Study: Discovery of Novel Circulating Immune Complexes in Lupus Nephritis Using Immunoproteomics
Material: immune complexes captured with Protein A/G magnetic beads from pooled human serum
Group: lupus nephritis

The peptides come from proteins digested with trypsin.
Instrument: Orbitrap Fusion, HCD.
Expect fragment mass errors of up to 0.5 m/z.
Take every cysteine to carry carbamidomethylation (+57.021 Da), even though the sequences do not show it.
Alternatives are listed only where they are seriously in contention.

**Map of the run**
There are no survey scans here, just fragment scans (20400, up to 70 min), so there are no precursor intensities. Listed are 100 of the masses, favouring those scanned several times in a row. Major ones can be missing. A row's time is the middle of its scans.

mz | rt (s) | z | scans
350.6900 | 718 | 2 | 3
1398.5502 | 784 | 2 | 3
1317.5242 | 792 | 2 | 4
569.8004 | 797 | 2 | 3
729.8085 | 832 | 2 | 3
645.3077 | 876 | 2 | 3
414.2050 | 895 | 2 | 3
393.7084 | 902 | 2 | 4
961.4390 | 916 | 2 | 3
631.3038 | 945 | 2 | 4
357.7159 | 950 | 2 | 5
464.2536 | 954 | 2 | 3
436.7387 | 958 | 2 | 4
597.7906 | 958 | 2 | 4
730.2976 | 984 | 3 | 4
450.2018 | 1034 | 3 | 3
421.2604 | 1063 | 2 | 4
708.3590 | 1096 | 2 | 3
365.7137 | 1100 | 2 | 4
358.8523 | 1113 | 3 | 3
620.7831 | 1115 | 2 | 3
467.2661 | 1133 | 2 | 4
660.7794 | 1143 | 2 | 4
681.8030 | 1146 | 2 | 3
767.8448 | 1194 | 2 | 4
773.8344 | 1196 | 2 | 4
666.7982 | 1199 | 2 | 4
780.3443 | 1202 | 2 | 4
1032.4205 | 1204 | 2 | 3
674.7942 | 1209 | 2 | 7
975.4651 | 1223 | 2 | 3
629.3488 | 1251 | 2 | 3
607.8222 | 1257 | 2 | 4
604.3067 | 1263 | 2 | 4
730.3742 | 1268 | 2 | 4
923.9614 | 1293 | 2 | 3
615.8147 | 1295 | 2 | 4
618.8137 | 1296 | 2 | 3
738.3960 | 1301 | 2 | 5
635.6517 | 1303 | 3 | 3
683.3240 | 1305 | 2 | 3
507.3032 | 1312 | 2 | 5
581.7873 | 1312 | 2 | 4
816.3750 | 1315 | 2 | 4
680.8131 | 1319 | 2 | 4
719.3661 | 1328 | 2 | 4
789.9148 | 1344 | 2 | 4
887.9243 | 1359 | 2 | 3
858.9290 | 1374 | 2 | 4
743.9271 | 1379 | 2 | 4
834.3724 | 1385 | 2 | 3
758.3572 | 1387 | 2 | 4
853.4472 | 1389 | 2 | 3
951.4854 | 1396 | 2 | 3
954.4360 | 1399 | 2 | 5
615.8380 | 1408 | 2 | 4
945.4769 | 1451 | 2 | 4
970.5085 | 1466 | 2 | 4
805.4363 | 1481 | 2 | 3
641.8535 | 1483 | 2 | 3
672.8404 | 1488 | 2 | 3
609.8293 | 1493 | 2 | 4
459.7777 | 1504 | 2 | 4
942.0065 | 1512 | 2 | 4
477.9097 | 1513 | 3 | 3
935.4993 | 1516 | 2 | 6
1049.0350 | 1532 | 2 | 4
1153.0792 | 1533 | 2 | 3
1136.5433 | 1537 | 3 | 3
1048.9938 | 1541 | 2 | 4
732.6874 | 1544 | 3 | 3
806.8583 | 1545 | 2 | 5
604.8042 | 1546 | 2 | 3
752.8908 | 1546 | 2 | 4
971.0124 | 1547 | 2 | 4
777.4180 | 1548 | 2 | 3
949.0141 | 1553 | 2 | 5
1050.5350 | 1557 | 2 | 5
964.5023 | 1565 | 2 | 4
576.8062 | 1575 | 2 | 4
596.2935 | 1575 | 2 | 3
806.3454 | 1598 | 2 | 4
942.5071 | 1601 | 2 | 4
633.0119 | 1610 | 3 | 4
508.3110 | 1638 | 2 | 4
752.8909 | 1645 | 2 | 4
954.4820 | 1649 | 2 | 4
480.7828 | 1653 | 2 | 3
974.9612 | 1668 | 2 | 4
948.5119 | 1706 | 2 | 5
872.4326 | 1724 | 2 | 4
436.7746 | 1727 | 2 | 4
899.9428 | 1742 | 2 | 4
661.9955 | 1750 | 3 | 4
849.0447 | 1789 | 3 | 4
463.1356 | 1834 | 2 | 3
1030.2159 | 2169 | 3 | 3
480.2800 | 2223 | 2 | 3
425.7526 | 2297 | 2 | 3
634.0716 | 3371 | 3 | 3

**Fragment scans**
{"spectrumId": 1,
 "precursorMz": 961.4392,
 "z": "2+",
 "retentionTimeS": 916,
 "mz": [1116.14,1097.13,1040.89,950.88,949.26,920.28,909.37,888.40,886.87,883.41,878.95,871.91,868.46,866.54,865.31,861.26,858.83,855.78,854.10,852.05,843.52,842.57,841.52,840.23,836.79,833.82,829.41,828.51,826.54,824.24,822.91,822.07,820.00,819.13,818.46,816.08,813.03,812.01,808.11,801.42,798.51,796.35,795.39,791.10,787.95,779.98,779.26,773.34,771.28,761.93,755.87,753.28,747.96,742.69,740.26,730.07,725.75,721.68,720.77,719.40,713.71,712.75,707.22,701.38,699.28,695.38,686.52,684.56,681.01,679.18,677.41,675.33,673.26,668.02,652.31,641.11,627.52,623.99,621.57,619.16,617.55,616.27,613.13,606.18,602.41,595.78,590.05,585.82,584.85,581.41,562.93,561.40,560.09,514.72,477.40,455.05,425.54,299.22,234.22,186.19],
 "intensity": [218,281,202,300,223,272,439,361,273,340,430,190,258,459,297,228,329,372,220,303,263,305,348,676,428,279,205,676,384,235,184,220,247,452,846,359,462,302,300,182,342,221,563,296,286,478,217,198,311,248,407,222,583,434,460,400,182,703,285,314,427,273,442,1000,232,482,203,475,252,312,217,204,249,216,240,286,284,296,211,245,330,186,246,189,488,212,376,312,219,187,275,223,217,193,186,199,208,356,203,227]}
Putative peptide: NALQSGNSQESVTEQDSK [low, 60%]
Matched peaks: 186.19 (b2) | 234.22 (y2) | 299.22 (b3) | 477.40 (y4) | 606.18 (y5) | 707.22 (y6)

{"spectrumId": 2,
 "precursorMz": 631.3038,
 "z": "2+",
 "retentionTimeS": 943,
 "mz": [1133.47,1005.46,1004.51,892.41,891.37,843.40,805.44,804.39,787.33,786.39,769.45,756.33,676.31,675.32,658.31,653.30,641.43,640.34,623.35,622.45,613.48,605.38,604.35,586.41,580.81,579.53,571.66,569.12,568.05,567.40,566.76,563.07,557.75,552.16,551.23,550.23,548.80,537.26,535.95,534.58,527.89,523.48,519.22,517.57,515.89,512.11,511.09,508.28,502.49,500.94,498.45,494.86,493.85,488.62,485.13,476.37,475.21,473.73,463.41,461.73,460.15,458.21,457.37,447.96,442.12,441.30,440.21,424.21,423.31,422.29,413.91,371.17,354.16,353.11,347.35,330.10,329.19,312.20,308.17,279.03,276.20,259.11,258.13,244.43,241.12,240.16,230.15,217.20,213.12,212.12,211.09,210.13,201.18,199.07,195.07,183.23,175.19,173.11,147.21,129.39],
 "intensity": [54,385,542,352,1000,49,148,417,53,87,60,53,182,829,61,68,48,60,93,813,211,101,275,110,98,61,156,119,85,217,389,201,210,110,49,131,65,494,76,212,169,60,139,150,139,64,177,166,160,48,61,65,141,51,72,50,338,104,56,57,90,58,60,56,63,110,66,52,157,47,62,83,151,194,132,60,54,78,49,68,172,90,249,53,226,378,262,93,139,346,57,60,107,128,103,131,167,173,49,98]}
Putative peptide: QELSEAEQATR [very high, 99%]
Matched peaks: 175.19 (y1) | 230.15 (a2) | 240.16 (b2-H2O) | 258.13 (b2) | 276.20 (y2) | 330.10 (y3-NH3) | 347.35 (y3) | 353.11 (b3-H2O) | 371.17 (b3) | 440.21 (b4-H2O) | 441.30 (b4-NH3) | 475.21 (y4) | 476.37 (y4 M+1) | 567.40 (y10^2) | 604.35 (y5) | 605.38 (y5 M+1) | 622.45 (p-H2O^2) | 640.34 (b6-H2O) | 675.32 (y6) | 676.31 (y6 M+1) | 769.45 (b7-H2O) | 786.39 (y7-H2O) | 804.39 (y7) | 805.44 (y7 M+1) | 891.37 (y8) | 892.41 (y8 M+1) | 1004.51 (y9) | 1005.46 (y9 M+1) | 1133.47 (y10)

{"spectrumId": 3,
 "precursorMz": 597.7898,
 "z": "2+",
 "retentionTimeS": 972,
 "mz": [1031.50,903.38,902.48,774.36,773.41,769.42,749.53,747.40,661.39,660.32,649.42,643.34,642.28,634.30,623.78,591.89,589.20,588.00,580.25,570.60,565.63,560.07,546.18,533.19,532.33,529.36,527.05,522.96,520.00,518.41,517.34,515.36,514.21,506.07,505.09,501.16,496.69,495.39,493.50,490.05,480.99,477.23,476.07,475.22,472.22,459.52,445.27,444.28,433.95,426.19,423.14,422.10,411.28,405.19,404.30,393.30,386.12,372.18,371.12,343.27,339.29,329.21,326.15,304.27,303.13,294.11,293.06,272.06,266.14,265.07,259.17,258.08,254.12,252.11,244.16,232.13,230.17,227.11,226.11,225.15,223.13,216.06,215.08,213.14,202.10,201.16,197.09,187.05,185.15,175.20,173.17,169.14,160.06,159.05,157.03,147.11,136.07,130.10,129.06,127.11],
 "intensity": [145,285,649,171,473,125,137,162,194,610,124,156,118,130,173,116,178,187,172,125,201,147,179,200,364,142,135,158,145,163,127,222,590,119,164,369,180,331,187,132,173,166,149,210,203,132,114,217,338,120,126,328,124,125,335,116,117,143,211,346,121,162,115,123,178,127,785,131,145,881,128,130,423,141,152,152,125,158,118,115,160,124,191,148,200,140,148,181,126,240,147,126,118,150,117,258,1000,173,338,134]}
Putative peptide: YEELQQTAGR [very high, 99%]
Matched peaks: 175.20 (y1) | 215.08 (y2-NH3) | 232.13 (y2) | 265.07 (a2) | 293.06 (b2) | 303.13 (y3) | 404.30 (y4) | 405.19 (y4 M+1) | 422.10 (b3) | 423.14 (b3 M+1) | 532.33 (y5) | 643.34 (y6-NH3) | 660.32 (y6) | 661.39 (y6 M+1) | 773.41 (y7) | 902.48 (y8) | 903.38 (y8 M+1) | 1031.50 (y9)

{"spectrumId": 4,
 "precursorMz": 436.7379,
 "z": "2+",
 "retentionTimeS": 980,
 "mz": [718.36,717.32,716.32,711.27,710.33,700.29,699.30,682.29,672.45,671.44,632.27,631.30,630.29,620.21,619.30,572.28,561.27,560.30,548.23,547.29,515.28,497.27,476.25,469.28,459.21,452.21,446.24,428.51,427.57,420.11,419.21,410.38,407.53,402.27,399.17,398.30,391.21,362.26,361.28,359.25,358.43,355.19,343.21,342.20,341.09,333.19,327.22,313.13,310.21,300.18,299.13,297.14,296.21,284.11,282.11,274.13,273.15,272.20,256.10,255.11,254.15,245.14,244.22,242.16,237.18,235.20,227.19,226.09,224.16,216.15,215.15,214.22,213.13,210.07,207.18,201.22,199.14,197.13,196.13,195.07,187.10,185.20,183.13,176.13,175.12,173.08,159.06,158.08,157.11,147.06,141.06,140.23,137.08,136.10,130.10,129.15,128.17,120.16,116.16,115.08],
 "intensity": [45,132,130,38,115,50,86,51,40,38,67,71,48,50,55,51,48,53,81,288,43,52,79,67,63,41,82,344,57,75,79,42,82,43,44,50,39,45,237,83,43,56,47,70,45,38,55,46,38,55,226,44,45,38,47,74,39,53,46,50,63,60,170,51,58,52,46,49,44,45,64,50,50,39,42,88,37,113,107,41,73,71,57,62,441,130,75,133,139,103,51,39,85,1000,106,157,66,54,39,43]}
Putative peptide: RPSGVSNR [very high, 98%]
Matched peaks: 129.15 (a1) | 157.11 (y1-H2O) | 175.12 (y1) | 237.18 (b2-NH3) | 254.15 (b2) | 398.30 (b4) | 497.27 (b5) | 619.30 (y6) | 699.30 (y7-NH3) | 700.29 (y7-NH3 M+1) | 716.32 (y7)

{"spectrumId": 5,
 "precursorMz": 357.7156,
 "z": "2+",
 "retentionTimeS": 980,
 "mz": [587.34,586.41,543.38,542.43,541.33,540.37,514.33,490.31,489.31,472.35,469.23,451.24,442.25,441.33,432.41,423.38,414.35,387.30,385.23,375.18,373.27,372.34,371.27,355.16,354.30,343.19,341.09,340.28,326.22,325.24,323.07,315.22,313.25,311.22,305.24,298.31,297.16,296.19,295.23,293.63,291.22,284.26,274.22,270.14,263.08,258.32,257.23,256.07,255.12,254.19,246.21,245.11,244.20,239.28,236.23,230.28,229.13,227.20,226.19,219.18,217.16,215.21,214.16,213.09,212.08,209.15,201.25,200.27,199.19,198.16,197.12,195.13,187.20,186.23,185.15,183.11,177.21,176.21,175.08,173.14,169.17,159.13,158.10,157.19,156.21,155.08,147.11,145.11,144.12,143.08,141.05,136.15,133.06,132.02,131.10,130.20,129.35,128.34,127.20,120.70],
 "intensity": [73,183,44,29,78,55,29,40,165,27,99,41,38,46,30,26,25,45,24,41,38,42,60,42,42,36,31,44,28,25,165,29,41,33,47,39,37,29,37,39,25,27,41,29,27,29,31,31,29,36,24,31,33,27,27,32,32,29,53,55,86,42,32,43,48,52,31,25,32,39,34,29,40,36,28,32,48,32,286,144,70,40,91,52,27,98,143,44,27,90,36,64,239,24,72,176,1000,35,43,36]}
Putative peptide: KPGASVR [very high, 99%]
Matched peaks: 158.10 (y1-NH3) | 175.08 (y1) | 198.16 (a2) | 209.15 (b2-NH3) | 226.19 (b2) | 274.22 (y2) | 354.30 (b4) | 441.33 (b5) | 489.31 (y5) | 490.31 (y5 M+1) | 540.37 (b6) | 586.41 (y6) | 587.34 (y6 M+1)

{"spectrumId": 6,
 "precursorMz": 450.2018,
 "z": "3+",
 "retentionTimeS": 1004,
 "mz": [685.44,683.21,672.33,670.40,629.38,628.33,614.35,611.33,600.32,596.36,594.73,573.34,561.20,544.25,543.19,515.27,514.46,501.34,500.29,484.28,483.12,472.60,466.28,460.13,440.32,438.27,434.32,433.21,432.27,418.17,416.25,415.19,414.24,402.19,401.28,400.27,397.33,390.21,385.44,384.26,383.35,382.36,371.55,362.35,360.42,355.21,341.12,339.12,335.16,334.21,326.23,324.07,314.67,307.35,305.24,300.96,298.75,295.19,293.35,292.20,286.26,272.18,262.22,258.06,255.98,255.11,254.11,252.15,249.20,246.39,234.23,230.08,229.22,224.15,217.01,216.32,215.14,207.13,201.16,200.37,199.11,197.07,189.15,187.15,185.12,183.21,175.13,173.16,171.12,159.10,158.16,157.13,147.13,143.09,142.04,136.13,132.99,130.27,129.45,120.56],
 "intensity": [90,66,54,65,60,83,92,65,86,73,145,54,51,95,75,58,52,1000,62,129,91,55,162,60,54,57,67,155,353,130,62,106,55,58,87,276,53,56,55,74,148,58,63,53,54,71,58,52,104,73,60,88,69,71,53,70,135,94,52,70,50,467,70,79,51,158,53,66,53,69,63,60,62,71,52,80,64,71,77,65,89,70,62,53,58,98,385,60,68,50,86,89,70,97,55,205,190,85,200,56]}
Putative peptide: CTRPICEPCR [very high, 99%]
Matched peaks: 132.99 (a1) | 157.13 (y1-H2O) | 175.13 (y1) | 335.16 (y2) | 400.27 (b3-H2O) | 401.28 (b3-H2O M+1) | 415.19 (y3-NH3) | 418.17 (b3) | 432.27 (y3) | 466.28 (y7^2) | 515.27 (b4) | 544.25 (y8^2 or y4-NH3) | 561.20 (y4) | 594.73 (y9^2) | 628.33 (b5)

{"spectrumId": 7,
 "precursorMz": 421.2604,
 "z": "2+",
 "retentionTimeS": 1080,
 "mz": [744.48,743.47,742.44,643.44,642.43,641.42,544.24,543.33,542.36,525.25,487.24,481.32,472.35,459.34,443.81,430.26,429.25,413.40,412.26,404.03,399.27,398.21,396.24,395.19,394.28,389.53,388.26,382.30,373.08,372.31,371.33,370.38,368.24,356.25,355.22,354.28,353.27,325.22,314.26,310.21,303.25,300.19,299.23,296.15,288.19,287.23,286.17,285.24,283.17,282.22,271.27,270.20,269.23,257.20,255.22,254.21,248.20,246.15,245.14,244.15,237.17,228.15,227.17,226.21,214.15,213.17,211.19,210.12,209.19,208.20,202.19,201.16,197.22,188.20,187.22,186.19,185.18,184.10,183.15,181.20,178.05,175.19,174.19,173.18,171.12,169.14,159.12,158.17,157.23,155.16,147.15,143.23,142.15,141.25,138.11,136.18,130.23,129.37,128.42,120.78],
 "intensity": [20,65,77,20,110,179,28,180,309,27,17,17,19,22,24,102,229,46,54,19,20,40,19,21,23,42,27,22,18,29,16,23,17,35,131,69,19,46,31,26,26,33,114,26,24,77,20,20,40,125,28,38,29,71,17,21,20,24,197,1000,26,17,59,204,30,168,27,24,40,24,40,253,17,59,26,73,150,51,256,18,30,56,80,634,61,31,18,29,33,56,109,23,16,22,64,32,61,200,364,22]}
Putative peptide: VTVLGQPK [very high, 99%]
Matched peaks: 147.15 (y1) | 173.18 (a2) | 183.15 (b2-H2O) | 201.16 (b2) | 226.21 (y2-H2O) | 244.15 (y2) | 282.22 (b3-H2O) | 354.28 (y3-H2O) | 355.22 (y3-NH3) | 356.25 (y3-NH3 M+1) | 372.31 (y3) | 429.25 (y4) | 542.36 (y5) | 641.42 (y6) | 742.44 (y7)

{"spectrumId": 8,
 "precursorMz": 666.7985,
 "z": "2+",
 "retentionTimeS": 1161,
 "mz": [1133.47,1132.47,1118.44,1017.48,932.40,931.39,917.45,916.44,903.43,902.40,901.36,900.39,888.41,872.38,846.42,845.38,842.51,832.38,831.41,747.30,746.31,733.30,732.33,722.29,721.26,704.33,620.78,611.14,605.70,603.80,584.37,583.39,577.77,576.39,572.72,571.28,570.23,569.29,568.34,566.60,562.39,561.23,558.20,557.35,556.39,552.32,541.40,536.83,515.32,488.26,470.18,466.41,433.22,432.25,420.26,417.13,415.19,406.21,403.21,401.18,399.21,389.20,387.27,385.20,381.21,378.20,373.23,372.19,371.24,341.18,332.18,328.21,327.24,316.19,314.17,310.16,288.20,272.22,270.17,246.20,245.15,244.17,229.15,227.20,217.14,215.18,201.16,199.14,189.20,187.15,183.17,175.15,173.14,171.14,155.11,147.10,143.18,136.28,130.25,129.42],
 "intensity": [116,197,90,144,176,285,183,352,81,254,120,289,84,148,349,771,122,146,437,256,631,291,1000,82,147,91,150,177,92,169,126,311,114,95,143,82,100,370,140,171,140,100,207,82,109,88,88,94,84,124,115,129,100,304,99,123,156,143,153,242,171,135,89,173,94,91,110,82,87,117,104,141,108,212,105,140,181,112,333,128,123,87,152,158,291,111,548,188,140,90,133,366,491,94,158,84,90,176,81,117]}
Putative peptide: AEDTAIYYCAR [very high, 99%]
Matched peaks: 173.14 (a2) | 175.15 (y1) | 183.17 (b2-H2O) | 201.16 (b2) | 229.15 (y2-NH3) | 246.20 (y2) | 288.20 (a3) | 316.19 (b3) | 389.20 (a4 or y3-NH3) | 399.21 (b4-H2O) | 406.21 (y3) | 417.13 (b4) | 470.18 (b5-H2O) | 488.26 (b5) | 569.29 (y4) | 570.23 (y4 M+1) | 583.39 (b6-H2O) | 584.37 (b6-H2O M+1) | 732.33 (y5) | 733.30 (y5 M+1) | 746.31 (b7-H2O) | 747.30 (b7-H2O M+1) | 845.38 (y6) | 846.42 (y6 M+1) | 916.44 (y7) | 917.45 (y7 M+1) | 1017.48 (y8) | 1132.47 (y9) | 1133.47 (y9 M+1)

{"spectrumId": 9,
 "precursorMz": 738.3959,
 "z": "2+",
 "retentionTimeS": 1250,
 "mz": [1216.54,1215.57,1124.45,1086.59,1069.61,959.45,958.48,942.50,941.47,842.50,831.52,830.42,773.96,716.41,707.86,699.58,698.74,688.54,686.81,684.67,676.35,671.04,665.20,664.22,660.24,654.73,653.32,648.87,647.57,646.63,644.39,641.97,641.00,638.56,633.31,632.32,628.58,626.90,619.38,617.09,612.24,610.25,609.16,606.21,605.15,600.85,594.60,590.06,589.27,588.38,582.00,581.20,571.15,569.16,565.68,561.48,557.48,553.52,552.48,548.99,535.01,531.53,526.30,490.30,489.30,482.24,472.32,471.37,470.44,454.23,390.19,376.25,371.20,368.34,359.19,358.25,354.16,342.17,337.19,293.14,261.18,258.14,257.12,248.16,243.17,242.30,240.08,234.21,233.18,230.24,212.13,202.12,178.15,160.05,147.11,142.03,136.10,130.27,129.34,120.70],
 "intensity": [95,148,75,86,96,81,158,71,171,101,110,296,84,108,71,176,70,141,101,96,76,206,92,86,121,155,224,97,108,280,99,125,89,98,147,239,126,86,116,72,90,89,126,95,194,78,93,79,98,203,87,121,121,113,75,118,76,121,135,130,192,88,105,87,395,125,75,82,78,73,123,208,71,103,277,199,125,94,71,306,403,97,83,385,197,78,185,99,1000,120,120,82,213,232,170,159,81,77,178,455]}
Putative peptide: FLEQQNQVLQTK [very high, 99%]
Matched peaks: 147.11 (y1) | 233.18 (a2) | 243.17 (b2-H2O) | 248.16 (y2) | 261.18 (b2) | 358.25 (y3-H2O) | 359.19 (y3-NH3 or y6^2) | 376.25 (y3) | 390.19 (b3) | 489.30 (y4) | 588.38 (y5) | 589.27 (y5 M+1) | 716.41 (y6) | 830.42 (y7) | 831.52 (y7 M+1) | 941.47 (y8-NH3) | 942.50 (y8-NH3 M+1) | 958.48 (y8) | 959.45 (y8 M+1) | 1069.61 (y9-NH3) | 1086.59 (y9) | 1215.57 (y10) | 1216.54 (y10 M+1)

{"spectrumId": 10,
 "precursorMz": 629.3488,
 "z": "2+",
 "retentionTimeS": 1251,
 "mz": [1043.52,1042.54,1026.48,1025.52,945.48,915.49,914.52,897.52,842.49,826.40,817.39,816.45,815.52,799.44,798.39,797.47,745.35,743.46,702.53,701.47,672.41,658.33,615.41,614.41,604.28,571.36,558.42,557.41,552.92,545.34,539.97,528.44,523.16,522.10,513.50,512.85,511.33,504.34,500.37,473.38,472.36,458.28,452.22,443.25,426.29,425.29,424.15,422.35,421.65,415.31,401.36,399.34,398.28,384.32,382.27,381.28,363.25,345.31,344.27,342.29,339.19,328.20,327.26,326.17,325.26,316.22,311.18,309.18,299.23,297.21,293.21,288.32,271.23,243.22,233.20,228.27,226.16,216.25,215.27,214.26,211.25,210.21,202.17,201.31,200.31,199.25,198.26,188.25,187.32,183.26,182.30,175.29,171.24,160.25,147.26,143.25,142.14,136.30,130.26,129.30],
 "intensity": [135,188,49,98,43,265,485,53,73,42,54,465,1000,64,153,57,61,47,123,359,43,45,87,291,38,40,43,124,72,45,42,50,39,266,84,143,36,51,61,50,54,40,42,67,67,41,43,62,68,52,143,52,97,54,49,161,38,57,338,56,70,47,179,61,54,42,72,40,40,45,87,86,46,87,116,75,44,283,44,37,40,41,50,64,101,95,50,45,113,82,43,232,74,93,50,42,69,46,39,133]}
Putative peptide: TNQVNSGGVLLR [very high, 99%]
Matched peaks: 175.29 (y1) | 198.26 (b2-H2O) | 199.25 (b2-NH3) | 216.25 (b2) | 271.23 (y2-NH3) | 288.32 (y2) | 316.22 (a3) | 326.17 (b3-H2O) | 327.26 (b3-NH3) | 344.27 (b3) | 384.32 (y3-NH3) | 401.36 (y3) | 415.31 (a4) | 426.29 (b4-NH3) | 443.25 (b4) | 500.37 (y4) | 522.10 (y10^2) | 557.41 (y5 or b5) | 614.41 (y6) | 615.41 (y6 M+1) | 701.47 (y7) | 702.53 (y7 M+1) | 797.47 (y8-H2O) | 815.52 (y8) | 816.45 (y8 M+1) | 914.52 (y9) | 915.49 (y9 M+1) | 1042.54 (y10) | 1043.52 (y10 M+1)

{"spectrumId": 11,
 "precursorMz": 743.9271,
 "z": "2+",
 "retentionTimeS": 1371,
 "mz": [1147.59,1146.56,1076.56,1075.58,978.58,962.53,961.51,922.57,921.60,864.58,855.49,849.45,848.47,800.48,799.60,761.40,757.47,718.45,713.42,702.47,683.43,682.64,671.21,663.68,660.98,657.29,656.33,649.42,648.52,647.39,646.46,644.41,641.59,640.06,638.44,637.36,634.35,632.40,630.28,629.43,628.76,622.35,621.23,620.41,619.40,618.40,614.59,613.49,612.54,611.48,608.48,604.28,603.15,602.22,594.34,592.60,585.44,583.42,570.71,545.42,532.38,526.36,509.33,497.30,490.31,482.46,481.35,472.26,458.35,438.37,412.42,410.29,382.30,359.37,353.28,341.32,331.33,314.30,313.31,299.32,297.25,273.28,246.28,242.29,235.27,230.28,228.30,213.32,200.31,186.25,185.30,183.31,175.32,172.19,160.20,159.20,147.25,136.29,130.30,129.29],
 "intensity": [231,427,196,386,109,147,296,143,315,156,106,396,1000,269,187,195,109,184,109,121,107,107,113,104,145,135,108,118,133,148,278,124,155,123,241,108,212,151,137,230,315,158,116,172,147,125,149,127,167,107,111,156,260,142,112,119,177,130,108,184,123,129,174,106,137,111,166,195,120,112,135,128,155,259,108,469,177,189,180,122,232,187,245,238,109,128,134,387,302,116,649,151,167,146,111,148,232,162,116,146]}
Putative peptide: VLQANISDTSVIVK [very high, 99%]
Matched peaks: 147.25 (y1) | 185.30 (a2) | 213.32 (b2) | 228.30 (y2-H2O) | 246.28 (y2) | 313.31 (a3) | 341.32 (b3) | 359.37 (y3) | 412.42 (b4) | 458.35 (y4) | 509.33 (b5-NH3) | 526.36 (b5) | 545.42 (y5) | 611.48 (a6) | 622.35 (b6-NH3) | 646.46 (y6) | 647.39 (y6 M+1) | 761.40 (y7) | 848.47 (y8) | 849.45 (y8 M+1) | 961.51 (y9) | 962.53 (y9 M+1) | 1075.58 (y10) | 1076.56 (y10 M+1) | 1146.56 (y11) | 1147.59 (y11 M+1)

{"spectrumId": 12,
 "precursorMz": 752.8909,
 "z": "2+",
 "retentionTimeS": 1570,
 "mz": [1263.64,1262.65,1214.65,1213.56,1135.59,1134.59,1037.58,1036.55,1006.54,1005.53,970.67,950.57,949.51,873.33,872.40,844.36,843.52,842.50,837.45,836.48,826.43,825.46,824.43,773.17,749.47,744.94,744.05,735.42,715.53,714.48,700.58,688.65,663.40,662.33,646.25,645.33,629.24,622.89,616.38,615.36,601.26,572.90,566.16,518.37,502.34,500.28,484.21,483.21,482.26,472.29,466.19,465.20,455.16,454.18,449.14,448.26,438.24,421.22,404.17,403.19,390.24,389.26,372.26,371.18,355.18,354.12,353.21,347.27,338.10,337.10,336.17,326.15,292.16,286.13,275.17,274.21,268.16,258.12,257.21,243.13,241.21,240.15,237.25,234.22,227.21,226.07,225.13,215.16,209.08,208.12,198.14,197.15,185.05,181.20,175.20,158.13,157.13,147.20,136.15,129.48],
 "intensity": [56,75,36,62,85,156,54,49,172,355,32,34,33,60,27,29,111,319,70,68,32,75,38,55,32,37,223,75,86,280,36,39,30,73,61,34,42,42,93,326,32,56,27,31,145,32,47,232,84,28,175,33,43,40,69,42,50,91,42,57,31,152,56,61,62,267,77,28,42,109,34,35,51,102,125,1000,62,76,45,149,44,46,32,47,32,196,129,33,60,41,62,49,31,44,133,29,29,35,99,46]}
Putative peptide: QNQEYQVLLDVR [very high, 99%]
Matched peaks: 136.15 (immonium Y) | 157.13 (y1-H2O) | 158.13 (y1-NH3) | 175.20 (y1) | 215.16 (a2) | 225.13 (b2-H2O) | 226.07 (b2-NH3) | 243.13 (b2) | 257.21 (y2-NH3) | 274.21 (y2) | 353.21 (b3-H2O) | 354.12 (b3-NH3) | 355.18 (b3-NH3 M+1) | 389.26 (y3) | 390.24 (y3 M+1) | 472.29 (a4) | 482.26 (b4-H2O) | 483.21 (b4-NH3) | 484.21 (b4-NH3 M+1) | 500.28 (b4) | 502.34 (y4) | 615.36 (y5) | 616.38 (y5 M+1) | 645.33 (b5-H2O) | 646.25 (b5-NH3) | 714.48 (y6) | 715.53 (y6 M+1) | 744.05 (p-H2O^2) | 824.43 (y7-H2O) | 825.46 (y7-NH3) | 826.43 (y7-NH3 M+1) | 842.50 (y7) | 843.52 (y7 M+1) | 872.40 (b7-H2O) | 873.33 (b7-NH3) | 1005.53 (y8) | 1006.54 (y8 M+1) | 1134.59 (y9) | 1135.59 (y9 M+1) | 1213.56 (b10-H2O) | 1262.65 (y10) | 1263.64 (y10 M+1)

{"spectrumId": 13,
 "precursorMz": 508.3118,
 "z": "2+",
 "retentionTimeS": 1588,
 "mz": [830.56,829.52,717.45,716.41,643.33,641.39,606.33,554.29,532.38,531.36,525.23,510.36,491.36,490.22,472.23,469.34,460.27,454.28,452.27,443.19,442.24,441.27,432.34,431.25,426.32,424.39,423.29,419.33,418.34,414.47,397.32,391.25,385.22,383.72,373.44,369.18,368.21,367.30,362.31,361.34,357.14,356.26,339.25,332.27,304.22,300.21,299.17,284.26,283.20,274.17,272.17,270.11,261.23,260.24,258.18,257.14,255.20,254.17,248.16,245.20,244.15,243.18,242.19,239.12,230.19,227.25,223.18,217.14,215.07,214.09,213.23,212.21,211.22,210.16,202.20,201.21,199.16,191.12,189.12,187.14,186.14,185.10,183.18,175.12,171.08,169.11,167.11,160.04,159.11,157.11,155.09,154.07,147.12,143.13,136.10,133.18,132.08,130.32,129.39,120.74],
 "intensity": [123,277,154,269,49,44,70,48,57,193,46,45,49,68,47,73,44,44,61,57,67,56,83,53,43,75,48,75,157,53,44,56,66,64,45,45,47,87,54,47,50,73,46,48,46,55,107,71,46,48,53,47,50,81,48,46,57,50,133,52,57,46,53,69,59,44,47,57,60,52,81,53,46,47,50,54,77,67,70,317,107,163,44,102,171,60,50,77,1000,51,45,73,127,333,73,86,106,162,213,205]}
Putative peptide: SVLGQLGITK [very high, 99%]
Matched peaks: 147.12 (y1) | 159.11 (a2) | 169.11 (b2-H2O) | 187.14 (b2) | 230.19 (y2-H2O) | 248.16 (y2) | 272.17 (a3) | 339.25 (b4-H2O) | 361.34 (y3) | 418.34 (y4) | 531.36 (y5) | 532.38 (y5 M+1) | 641.39 (y6-H2O) | 716.41 (y7) | 717.45 (y7 M+1) | 829.52 (y8) | 830.56 (y8 M+1)

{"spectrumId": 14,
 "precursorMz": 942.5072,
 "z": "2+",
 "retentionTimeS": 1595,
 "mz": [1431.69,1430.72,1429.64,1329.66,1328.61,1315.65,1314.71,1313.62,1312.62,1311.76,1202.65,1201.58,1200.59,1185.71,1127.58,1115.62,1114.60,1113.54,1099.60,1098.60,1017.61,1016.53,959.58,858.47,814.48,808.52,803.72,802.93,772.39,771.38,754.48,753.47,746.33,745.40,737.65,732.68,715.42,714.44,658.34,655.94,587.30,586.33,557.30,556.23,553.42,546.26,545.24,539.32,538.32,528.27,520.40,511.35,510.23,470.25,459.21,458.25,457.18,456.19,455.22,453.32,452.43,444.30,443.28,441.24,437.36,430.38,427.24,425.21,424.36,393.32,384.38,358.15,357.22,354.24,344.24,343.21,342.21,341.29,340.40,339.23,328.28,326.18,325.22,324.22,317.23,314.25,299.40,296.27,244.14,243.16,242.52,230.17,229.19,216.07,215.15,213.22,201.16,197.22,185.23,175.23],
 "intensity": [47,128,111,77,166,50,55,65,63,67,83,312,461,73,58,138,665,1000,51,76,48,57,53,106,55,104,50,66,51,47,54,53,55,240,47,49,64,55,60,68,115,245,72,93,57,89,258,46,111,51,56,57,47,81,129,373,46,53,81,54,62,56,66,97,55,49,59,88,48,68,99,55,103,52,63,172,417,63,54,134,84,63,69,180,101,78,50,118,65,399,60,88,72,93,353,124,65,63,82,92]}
Putative peptide: EIVLTQSPGTLSLSPGER [very high, 99%]
Matched peaks: 175.23 (y1) | 215.15 (a2) | 243.16 (b2) | 314.25 (a3) | 324.22 (b3-H2O) | 342.21 (b3) | 427.24 (a4) | 437.36 (b4-H2O) | 441.24 (y4-NH3) | 455.22 (b4) | 458.25 (y4) | 459.21 (y4 M+1) | 538.32 (b5-H2O) | 545.24 (y5) | 546.26 (y5 M+1) | 556.23 (b5) | 658.34 (y6) | 715.42 (y14^2) | 745.40 (y7) | 746.33 (y7 M+1) | 753.47 (b7-H2O) | 754.48 (b7-NH3) | 771.38 (b7) | 858.47 (y8) | 959.58 (y9) | 1016.53 (y10) | 1113.54 (y11) | 1114.60 (y11 M+1) | 1200.59 (y12) | 1201.58 (y12 M+1) | 1328.61 (y13) | 1329.66 (y13 M+1) | 1429.64 (y14)

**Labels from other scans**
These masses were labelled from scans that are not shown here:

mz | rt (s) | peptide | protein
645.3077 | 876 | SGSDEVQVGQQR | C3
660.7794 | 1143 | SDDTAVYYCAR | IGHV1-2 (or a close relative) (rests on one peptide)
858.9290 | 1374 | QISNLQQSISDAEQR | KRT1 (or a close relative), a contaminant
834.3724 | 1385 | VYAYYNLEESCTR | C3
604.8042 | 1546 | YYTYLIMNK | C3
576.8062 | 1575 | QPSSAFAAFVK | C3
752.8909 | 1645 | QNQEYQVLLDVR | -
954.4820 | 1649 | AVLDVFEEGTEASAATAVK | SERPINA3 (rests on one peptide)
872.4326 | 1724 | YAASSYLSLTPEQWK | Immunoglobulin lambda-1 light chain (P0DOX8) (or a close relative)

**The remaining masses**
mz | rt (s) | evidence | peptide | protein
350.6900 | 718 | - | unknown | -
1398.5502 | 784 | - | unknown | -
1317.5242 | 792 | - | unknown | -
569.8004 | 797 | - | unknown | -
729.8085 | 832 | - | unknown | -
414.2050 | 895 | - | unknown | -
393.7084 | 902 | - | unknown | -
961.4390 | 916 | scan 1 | NALQSGNSQESVTEQDSK (uncertain) | Immunoglobulin kappa light chain (P0DOX7) (or a close relative), if the peptide is right
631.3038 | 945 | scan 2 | QELSEAEQATR | C3
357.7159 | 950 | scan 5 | KPGASVR | Immunoglobulin epsilon heavy chain (P0DOX4)
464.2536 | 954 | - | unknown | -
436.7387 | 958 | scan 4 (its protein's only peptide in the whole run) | RPSGVSNR | IGLV2-14 (or a close relative) (rests on one peptide)
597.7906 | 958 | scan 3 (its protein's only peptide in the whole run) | YEELQQTAGR | KRT5 (or a close relative), a contaminant (rests on one peptide)
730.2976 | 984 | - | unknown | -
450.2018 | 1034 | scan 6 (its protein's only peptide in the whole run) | CTRPICEPCR | KRTAP2-1 (or a close relative), a contaminant (rests on one peptide)
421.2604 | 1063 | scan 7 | VTVLGQPK | Immunoglobulin lambda-1 light chain (P0DOX8) (or a close relative)
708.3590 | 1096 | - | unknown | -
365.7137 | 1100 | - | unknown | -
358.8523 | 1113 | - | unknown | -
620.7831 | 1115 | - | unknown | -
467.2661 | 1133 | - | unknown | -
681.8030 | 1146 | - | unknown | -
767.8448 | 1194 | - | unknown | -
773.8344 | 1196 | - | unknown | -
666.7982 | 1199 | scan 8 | AEDTAIYYCAR | -
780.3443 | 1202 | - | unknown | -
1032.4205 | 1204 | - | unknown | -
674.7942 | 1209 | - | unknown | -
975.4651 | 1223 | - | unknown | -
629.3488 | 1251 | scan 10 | TNQVNSGGVLLR | C1QC
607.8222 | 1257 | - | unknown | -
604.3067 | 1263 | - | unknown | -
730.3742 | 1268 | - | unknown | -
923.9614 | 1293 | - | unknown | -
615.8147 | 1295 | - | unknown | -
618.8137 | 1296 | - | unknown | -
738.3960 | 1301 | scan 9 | FLEQQNQVLQTK | KRT1 (or a close relative), a contaminant
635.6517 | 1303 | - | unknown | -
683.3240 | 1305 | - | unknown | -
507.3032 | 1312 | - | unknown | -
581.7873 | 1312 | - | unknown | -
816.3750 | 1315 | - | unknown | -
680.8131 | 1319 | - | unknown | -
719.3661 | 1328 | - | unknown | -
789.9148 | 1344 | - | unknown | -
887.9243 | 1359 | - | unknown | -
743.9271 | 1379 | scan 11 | VLQANISDTSVIVK | -
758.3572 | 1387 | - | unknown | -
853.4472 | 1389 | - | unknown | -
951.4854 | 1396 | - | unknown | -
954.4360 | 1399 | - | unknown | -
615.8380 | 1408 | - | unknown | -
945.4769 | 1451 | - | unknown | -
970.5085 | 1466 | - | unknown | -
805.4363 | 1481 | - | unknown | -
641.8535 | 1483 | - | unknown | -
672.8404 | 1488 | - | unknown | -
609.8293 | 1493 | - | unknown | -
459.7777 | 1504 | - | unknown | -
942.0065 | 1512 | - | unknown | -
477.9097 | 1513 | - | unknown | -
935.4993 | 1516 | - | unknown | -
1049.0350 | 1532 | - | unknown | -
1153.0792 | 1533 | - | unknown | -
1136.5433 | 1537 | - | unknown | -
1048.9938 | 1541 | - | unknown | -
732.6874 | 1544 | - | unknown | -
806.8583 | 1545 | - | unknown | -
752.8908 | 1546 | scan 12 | QNQEYQVLLDVR | -
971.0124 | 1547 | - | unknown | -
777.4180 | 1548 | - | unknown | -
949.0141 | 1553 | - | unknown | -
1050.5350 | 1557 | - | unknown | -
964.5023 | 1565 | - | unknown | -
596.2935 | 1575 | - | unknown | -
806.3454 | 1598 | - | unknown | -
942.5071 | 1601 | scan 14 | EIVLTQSPGTLSLSPGER | IGKV3-20
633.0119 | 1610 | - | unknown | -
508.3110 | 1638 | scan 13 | SVLGQLGITK | SERPINA1
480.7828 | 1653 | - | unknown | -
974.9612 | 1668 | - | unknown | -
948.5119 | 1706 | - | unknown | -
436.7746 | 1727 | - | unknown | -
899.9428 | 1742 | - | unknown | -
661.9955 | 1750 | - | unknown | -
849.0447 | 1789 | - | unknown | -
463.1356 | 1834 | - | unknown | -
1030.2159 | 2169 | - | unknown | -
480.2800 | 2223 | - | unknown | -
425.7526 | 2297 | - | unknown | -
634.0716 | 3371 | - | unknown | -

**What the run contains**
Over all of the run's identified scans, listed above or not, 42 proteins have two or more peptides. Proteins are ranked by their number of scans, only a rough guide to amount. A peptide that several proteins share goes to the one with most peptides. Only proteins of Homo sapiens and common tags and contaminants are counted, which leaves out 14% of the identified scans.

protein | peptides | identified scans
Complement C3 (C3, P01024) | 36 | 118
Immunoglobulin gamma-1 heavy chain (P0DOX5) (or a close relative) | 11 | 108
Immunoglobulin kappa light chain (P0DOX7) (or a close relative) | 10 | 91
Keratin, type II cytoskeletal 1 (KRT1, P04264), a common contaminant | 19 | 67
Keratin, type II cuticular Hb3 (KRT83, P78385), a common contaminant | 15 | 56
Fibronectin (FN1, P02751) | 17 | 55
Keratin, type I cytoskeletal 10 (KRT10, P13645), a common contaminant | 17 | 51
Albumin (ALB, P02768) | 16 | 49
Immunoglobulin lambda-1 light chain (P0DOX8) (or a close relative) | 6 | 49
Trypsin (P00761, Sus scrofa), a common contaminant | 2 | 42
Immunoglobulin heavy constant alpha 1 (IGHA1, P01876) | 9 | 35
Immunoglobulin lambda constant 2 (IGLC2, P0DOY2) (or a close relative) | 3 | 32
Antithrombin-III (SERPINC1, P01008) | 9 | 29
Keratin, type I cytoskeletal 9 (KRT9, P35527), a common contaminant | 7 | 20
Immunoglobulin kappa variable 3-20 (IGKV3-20, P01619) | 4 | 20
Immunoglobulin heavy constant gamma 3 (IGHG3, P01860) | 4 | 18
Immunoglobulin kappa variable 4-1 (IGKV4-1, P06312) | 3 | 15
Keratin, type II cytoskeletal 2 epidermal (KRT2, P35908), a common contaminant | 8 | 14
Immunoglobulin heavy variable 3-7 (IGHV3-7, P01780) | 3 | 14
Alpha-1-antitrypsin (SERPINA1, P01009) | 5 | 12
Complement C1q subcomponent subunit C (C1QC, P02747) | 3 | 12
Immunoglobulin alpha-2 heavy chain (P0DOX2) (or a close relative) | 3 | 11
Immunoglobulin heavy variable 4-31 (IGHV4-31, P0DP07) (or a close relative) | 2 | 11
Immunoglobulin heavy variable 1-69D (IGHV1-69D, A0A0B4J2H0) | 3 | 10
Immunoglobulin kappa variable 2D-28 (IGKV2D-28, P01615) (or a close relative) | 2 | 9
Complement C4-A (C4A, P0C0L4) (or a close relative) | 4 | 8
Immunoglobulin epsilon heavy chain (P0DOX4) | 2 | 8
Complement C1q subcomponent subunit B (C1QB, P02746) | 3 | 7
Complement factor H (CFH, P08603) | 3 | 7
Immunoglobulin kappa variable 1-33 (IGKV1-33, P01594) | 2 | 7
Immunoglobulin heavy variable 3-30-5 (IGHV3-30-5, P0DP03) (or a close relative) | 2 | 6
Immunoglobulin heavy variable 4-28 (IGHV4-28, A0A0C4DH34) | 2 | 6
Immunoglobulin heavy constant mu (IGHM, P01871) (or a close relative) | 2 | 4
Immunoglobulin lambda variable 3-9 (IGLV3-9, A0A075B6K5) (or a close relative) | 2 | 4
Immunoglobulin lambda variable 3-19 (IGLV3-19, P01714) | 2 | 4
Protein AMBP (AMBP, P02760) | 2 | 3
Immunoglobulin heavy variable 5-10-1 (IGHV5-10-1, A0A0J9YXX1) | 2 | 3
C4b-binding protein alpha chain (C4BPA, P04003) | 2 | 3
Zinc-alpha-2-glycoprotein (AZGP1, P25311) | 2 | 3
Kininogen-1 (KNG1, P01042) | 2 | 3
Keratin, type I cuticular Ha6 (KRT36, O76013), a common contaminant | 2 | 3
Isoform 3 of Obscurin (OBSCN, Q5VST9-3) | 2 | 2